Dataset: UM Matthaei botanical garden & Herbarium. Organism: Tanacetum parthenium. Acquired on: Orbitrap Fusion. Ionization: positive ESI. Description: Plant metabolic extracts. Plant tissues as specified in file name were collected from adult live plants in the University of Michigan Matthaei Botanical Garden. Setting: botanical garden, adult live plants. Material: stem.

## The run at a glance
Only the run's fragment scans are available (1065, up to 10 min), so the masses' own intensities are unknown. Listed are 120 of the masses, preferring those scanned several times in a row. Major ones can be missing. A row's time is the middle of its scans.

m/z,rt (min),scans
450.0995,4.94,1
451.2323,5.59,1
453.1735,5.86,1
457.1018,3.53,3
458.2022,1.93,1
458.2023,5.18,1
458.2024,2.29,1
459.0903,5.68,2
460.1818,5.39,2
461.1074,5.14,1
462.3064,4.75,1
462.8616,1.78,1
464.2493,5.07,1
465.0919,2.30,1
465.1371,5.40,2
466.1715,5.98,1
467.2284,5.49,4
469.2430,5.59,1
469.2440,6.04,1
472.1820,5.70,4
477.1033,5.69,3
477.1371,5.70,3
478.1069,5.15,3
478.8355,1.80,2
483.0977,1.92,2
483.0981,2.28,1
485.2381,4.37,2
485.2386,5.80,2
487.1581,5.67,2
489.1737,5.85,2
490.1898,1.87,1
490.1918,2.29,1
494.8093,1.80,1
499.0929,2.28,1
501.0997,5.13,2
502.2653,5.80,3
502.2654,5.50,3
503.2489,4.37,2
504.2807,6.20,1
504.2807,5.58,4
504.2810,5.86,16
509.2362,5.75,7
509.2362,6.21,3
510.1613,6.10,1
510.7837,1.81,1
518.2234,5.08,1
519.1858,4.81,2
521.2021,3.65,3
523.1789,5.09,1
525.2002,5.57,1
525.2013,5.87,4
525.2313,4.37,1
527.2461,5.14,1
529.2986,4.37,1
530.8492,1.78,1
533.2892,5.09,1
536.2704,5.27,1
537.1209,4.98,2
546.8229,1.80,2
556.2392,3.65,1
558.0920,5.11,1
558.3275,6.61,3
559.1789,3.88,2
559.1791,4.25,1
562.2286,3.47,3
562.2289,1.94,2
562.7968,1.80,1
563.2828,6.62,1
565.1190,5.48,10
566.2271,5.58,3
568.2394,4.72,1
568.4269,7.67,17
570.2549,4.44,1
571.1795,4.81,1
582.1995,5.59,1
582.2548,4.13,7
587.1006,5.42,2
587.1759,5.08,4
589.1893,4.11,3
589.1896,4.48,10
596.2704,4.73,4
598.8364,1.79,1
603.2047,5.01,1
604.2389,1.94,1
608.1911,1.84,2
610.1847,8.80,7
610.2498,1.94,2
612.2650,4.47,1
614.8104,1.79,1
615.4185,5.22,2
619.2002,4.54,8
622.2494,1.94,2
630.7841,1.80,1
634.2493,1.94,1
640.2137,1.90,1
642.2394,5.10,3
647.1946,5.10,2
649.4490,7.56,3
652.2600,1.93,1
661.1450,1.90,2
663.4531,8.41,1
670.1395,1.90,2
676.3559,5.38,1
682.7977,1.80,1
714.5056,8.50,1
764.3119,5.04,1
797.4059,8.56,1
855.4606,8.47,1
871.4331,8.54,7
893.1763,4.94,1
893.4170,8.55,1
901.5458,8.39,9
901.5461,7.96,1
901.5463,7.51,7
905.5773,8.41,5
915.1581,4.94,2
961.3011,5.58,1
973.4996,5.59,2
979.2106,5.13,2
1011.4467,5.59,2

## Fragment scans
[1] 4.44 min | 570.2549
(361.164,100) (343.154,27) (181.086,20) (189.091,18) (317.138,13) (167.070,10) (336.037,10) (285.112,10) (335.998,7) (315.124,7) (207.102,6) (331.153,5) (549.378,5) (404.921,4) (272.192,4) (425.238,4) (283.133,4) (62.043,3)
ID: [M+NH4]+ of C27H36O12; a weak lead is COc1cc(C2Oc3c(OC)cc(CCCO)cc3C2COC2OC(CO)C(O)C(O)C2O)cc(OC)c1O or something close to it. Likely class: 2-arylbenzofuran flavonoids.

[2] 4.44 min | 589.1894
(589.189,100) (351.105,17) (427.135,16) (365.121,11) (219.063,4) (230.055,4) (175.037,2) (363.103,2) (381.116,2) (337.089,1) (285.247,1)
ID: Likely formula C27H34O13 ([M+Na]+, ion C27H34NaO13+).

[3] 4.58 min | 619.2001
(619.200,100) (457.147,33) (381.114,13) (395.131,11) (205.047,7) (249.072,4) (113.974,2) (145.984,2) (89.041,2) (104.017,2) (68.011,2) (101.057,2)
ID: Likely formula C28H36O14 ([M+Na]+, ion C28H36NaO14+). Likely class: Lignan glycosides.
Ranked candidates for C28H36O14 [M+Na]+: COc1cc(C=CC=O)cc(OC)c1OC(CO)C(O)c1cc(OC)c(OC2OC(CO)C(O)C(O)C2O)c(OC)c1 (in silico), p=11% | other, p=89%

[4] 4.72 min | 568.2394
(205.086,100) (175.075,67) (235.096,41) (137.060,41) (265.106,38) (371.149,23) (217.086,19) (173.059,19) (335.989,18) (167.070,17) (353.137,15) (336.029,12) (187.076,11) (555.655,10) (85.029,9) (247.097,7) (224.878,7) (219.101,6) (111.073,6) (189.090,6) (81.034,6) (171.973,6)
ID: [M+NH4]+ of C27H34O12; a weak lead is Isoeucommin A, COc1cc(C2OCC3C(c4cc(OC)c(O)c(OC)c4)OCC23)ccc1OC1OC(CO)C(O)C(O)C1O or something close to it.
Ranked candidates for C27H34O12 [M+NH4]+: Isoeucommin A, COc1cc(C2OCC3C(c4cc(OC)c(O)c(OC)c4)OCC23)ccc1OC1OC(CO)C(O)C(O)C1O, p=26% | Eucommin A, COc1cc(C2OCC3C(c4cc(OC)c(OC5OC(CO)C(O)C(O)C5O)c(OC)c4)OCC23)ccc1O, p=11% | other, p=63%

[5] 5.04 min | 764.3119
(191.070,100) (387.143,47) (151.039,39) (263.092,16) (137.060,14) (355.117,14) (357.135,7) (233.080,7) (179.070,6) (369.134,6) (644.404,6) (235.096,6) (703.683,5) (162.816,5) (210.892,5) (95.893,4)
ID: [M+NH4]+ of C37H46O16; a weak lead is COc1cc(C2OC(c3cc(OC)c(OC(CO)C(O)c4ccc(OC5OC(CO)C(O)C(O)C5O)c(OC)c4)c(OC)c3)C3COCC23)ccc1O or something close to it. Likely class: Lignan glycosides.

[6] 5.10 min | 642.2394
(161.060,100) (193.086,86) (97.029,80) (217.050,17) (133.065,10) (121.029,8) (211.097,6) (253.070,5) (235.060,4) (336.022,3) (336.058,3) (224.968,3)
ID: Likely formula C29H36O15 ([M+NH4]+, ion C29H40NO15+). Likely class: Organooxygen compounds.
Ranked candidates for C29H36O15 [M+NH4]+: COc1cc(C=CCO)cc(OC)c1OC1OC(COC2OCC(O)(COC(=O)c3ccc(O)cc3)C2O)C(O)C(O)C1O (in silico), p=17% | other, p=83%

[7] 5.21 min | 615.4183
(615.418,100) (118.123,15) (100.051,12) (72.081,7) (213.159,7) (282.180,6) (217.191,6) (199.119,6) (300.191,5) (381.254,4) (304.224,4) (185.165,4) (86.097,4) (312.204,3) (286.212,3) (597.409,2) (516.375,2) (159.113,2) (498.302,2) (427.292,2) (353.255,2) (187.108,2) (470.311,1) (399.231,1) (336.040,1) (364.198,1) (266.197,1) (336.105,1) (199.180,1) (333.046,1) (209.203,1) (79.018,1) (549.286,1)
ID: Likely formula C28H54N8O7 ([M+H]+, ion C28H55N8O7+).

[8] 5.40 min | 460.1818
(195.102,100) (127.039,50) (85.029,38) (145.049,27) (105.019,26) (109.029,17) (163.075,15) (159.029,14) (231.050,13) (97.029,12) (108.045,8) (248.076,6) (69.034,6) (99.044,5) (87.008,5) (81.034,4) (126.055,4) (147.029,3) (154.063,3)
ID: Likely formula C20H26O11 ([M+NH4]+, ion C20H30NO11+).
Ranked candidates for C20H26O11 [M+NH4]+: C=CCc1cc(OC)c(OC2OC(COC(=O)CC(=O)O)C(O)C(O)C2O)c(OC)c1 (in silico), p=11% | other, p=89%

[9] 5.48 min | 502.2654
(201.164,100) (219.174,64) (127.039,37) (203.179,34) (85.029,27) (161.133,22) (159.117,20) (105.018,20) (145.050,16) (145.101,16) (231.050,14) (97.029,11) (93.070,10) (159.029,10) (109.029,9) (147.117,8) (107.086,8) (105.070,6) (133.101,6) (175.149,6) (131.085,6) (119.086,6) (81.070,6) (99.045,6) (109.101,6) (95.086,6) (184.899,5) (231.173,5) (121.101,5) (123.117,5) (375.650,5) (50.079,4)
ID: Likely formula C24H36O10 ([M+NH4]+, ion C24H40NO10+).

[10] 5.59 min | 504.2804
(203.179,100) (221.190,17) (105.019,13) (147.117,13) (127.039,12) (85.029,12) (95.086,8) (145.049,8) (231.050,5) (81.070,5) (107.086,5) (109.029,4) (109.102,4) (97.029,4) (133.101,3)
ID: Likely formula C24H38O10 ([M+NH4]+, ion C24H42NO10+).

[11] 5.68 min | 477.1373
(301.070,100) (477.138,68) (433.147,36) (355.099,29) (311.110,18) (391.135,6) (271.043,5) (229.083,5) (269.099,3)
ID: Likely formula C21H26O11 ([M+Na]+, ion C21H26NaO11+).
Ranked candidates for C21H26O11 [M+Na]+: CC(=CCOC(=O)c1ccccc1)COC1OC(COC(=O)CC(=O)O)C(O)C(O)C1O (in silico), p=14% | other, p=86%

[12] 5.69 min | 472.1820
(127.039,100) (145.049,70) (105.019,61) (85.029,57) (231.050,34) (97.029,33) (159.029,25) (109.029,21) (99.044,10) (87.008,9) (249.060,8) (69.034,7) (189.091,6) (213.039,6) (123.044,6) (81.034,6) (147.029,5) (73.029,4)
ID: Appears at about the same time as scan 11, and the two masses fit one molecule, C21H26O11, as [M+Na]+ there and [M+NH4]+ here. That would make the ion C21H30NO11+.

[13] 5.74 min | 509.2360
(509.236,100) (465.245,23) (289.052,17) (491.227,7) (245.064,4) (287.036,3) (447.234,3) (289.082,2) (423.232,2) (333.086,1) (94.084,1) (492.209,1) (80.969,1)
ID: Likely formula C24H38O10 ([M+Na]+, ion C24H38NaO10+).

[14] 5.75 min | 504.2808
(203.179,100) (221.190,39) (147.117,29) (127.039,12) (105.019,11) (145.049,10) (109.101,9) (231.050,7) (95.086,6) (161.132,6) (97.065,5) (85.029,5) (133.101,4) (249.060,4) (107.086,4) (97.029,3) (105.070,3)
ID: Likely formula C24H38O10 ([M+NH4]+, ion C24H42NO10+). Likely class: Prenol lipids.

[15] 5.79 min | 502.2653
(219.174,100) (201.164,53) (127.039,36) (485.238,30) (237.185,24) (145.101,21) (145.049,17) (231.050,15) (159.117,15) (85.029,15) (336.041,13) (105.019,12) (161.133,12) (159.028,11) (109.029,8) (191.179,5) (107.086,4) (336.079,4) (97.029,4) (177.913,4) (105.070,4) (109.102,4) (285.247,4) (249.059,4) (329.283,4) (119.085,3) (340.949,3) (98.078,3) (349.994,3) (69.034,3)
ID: Likely formula C24H36O10 ([M+NH4]+, ion C24H40NO10+). Likely class: Prenol lipids.

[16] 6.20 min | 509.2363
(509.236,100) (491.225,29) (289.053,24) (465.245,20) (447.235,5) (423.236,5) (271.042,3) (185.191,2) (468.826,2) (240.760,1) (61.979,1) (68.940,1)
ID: Likely formula C24H38O10 ([M+Na]+, ion C24H38NaO10+).

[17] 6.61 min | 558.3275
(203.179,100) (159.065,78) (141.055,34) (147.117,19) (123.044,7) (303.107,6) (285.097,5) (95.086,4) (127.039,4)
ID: Likely formula C28H44O10 ([M+NH4]+, ion C28H48NO10+).

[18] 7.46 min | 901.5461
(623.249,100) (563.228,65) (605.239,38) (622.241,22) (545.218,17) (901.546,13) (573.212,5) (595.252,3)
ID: [M+H]+ of C55H72N4O7; a weak lead is C=CC1=C(C)C2=NC1=CC1=NC(=C(CC)C1=CO)C=c1[nH]c3c(c1C)C(=O)C(O)(C(=O)OC)C=3C1=NC(=C2)C(C)C1CCC(=O)OCC=C(C)CCCC(C)CCCC(C)CCCC(C)C or something close to it.

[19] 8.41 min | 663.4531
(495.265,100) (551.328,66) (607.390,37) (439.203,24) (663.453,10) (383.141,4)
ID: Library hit: Tris(2,4-di-tert-butylphenyl)phosphate; C42H63O4P; [M+H]+; CC(C)(C)c1ccc(OP(=O)(Oc2ccc(C(C)(C)C)cc2C(C)(C)C)Oc2ccc(C(C)(C)C)cc2C(C)(C)C)c(C(C)(C)C)c1.

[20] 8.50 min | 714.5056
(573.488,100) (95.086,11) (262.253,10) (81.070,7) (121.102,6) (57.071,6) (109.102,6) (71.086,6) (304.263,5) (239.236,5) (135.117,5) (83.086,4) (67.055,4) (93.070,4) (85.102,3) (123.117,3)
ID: phosphatidylethanolamine; PE 34:3; C39H72NO8P; [M+H]+.

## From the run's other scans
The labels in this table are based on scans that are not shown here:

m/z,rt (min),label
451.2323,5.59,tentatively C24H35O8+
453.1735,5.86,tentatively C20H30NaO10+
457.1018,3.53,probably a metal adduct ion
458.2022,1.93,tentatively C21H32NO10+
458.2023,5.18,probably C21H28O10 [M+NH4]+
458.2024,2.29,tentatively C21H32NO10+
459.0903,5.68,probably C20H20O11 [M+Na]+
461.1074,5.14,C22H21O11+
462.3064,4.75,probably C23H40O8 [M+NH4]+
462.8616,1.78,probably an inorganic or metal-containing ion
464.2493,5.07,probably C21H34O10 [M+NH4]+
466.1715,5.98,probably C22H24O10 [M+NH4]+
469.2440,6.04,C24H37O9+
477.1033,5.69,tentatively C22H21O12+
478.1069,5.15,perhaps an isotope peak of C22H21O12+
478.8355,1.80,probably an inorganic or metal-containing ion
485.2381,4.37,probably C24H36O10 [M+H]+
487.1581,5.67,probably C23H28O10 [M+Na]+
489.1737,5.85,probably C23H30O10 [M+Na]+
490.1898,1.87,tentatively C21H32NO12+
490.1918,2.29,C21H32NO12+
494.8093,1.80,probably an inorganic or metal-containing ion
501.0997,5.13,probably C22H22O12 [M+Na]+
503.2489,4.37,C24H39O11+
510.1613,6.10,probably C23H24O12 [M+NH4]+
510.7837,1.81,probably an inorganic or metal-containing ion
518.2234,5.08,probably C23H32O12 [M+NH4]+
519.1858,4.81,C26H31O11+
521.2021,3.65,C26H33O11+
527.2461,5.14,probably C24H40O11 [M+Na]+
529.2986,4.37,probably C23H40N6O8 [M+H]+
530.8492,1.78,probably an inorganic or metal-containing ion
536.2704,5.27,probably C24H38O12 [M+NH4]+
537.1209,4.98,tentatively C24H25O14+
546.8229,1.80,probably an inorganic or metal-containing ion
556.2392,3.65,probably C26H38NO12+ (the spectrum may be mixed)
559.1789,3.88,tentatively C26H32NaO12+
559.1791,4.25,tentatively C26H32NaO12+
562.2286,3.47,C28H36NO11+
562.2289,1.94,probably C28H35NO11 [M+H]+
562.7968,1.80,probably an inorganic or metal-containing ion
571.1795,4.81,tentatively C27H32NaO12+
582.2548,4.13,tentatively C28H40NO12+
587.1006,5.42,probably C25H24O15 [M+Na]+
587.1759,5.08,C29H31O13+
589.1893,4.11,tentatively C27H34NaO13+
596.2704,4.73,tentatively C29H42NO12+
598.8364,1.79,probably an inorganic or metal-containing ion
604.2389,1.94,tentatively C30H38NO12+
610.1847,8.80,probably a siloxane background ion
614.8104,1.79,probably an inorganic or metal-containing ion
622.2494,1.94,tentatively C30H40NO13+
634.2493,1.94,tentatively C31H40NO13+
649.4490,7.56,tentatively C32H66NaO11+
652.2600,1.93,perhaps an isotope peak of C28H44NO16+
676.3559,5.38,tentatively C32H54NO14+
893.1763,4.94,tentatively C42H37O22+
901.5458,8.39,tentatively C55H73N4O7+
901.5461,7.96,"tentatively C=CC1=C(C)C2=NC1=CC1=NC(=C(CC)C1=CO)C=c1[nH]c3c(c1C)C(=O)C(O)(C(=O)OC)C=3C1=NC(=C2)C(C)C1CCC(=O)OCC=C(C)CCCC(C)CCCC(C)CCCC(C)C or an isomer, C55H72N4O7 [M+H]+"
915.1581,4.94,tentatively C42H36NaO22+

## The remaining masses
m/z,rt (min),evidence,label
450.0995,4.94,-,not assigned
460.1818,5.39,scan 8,probably C20H26O11 [M+NH4]+
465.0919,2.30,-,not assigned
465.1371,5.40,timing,probably [M+Na]+ of the molecule that gives 460.1818 (C20H26O11)
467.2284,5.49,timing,probably [M+H-H2O]+ of the molecule that gives 502.2654 (C24H36O10)
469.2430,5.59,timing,probably [M+H-H2O]+ of the molecule that gives 504.2807 (C24H38O10)
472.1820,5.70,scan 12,probably C21H26O11 [M+NH4]+
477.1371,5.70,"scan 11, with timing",probably [M+Na]+ of the molecule that gives 472.1820 (C21H26O11)
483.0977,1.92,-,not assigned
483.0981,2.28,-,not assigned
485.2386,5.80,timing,probably [M+H]+ of the molecule that gives 502.2653 (C24H36O10)
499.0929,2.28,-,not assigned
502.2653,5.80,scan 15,probably C24H36O10 [M+NH4]+
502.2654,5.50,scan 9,probably C24H36O10 [M+NH4]+
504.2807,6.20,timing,probably [M+NH4]+ of the molecule that gives 509.2362 (C24H38O10)
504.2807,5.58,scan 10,probably C24H38O10 [M+NH4]+
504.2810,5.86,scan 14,probably C24H38O10 [M+NH4]+
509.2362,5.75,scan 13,probably C24H38O10 [M+Na]+
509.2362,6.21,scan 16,probably C24H38O10 [M+Na]+
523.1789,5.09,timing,probably [M+Na]+ of the molecule that gives 518.2234 (C23H32O12)
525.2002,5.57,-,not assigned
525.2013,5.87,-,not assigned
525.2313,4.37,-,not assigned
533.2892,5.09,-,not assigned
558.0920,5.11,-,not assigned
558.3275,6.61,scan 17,probably C28H44O10 [M+NH4]+
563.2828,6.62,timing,probably [M+Na]+ of the molecule that gives 558.3275 (C28H44O10)
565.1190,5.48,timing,probably [M+H]+ of the molecule that gives 587.1006 (C25H24O15)
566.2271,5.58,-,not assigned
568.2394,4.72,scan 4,"tentatively Isoeucommin A or an isomer, C27H34O12 [M+NH4]+"
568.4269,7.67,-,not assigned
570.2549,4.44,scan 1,"tentatively COc1cc(C2Oc3c(OC)cc(CCCO)cc3C2COC2OC(CO)C(O)C(O)C2O)cc(OC)c1O or an isomer, C27H36O12 [M+NH4]+"
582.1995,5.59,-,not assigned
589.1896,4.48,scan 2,probably C27H34O13 [M+Na]+
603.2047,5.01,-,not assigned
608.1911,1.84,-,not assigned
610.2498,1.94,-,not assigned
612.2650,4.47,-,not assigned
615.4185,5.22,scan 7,probably C28H54N8O7 [M+H]+
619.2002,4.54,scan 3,probably C28H36O14 [M+Na]+
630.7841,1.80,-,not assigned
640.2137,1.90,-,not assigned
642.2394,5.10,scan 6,probably C29H36O15 [M+NH4]+
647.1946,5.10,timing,probably [M+Na]+ of the molecule that gives 642.2394 (C29H36O15)
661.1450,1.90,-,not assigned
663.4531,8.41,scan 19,"putatively Tris(2,4-di-tert-butylphenyl)phosphate, C42H63O4P [M+H]+, usually a lab contaminant"
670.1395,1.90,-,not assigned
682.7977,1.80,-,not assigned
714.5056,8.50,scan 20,"PE 34:3, C39H72NO8P [M+H]+"
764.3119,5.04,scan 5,"tentatively COc1cc(C2OC(c3cc(OC)c(OC(CO)C(O)c4ccc(OC5OC(CO)C(O)C(O)C5O)c(OC)c4)c(OC)c3)C3COCC23)ccc1O or an isomer, C37H46O16 [M+NH4]+"
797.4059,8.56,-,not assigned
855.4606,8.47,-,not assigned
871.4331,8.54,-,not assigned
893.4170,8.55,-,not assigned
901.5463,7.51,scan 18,"tentatively C=CC1=C(C)C2=NC1=CC1=NC(=C(CC)C1=CO)C=c1[nH]c3c(c1C)C(=O)C(O)(C(=O)OC)C=3C1=NC(=C2)C(C)C1CCC(=O)OCC=C(C)CCCC(C)CCCC(C)CCCC(C)C or an isomer, C55H72N4O7 [M+H]+"
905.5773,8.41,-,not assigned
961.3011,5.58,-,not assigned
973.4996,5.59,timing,probably [2M+H]+ of the molecule that gives 504.2807 (C24H38O10)
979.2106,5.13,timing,probably [2M+Na]+ of the molecule that gives 501.0997 (C22H22O12)
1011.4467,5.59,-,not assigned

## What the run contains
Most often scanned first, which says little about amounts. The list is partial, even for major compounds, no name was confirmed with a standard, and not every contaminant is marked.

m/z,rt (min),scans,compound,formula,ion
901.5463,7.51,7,tentatively C=CC1=C(C)C2=NC1=CC1=NC(=C(CC)C1=CO)C=c1[nH]c3c(c1C)C(=O)C(O)(C(=O)OC)C=3C1=NC(=C2)C(C)C1CCC(=O)OCC=C(C)CCCC(C)CCCC(C)CCCC(C)C or an isomer,C55H72N4O7,[M+H]+
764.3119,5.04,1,tentatively COc1cc(C2OC(c3cc(OC)c(OC(CO)C(O)c4ccc(OC5OC(CO)C(O)C(O)C5O)c(OC)c4)c(OC)c3)C3COCC23)ccc1O or an isomer,C37H46O16,[M+NH4]+
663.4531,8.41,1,"putatively Tris(2,4-di-tert-butylphenyl)phosphate, usually a lab contaminant",C42H63O4P,[M+H]+
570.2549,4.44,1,tentatively COc1cc(C2Oc3c(OC)cc(CCCO)cc3C2COC2OC(CO)C(O)C(O)C2O)cc(OC)c1O or an isomer,C27H36O12,[M+NH4]+
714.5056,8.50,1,PE 34:3,C39H72NO8P,[M+H]+
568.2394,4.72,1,tentatively Isoeucommin A or an isomer,C27H34O12,[M+NH4]+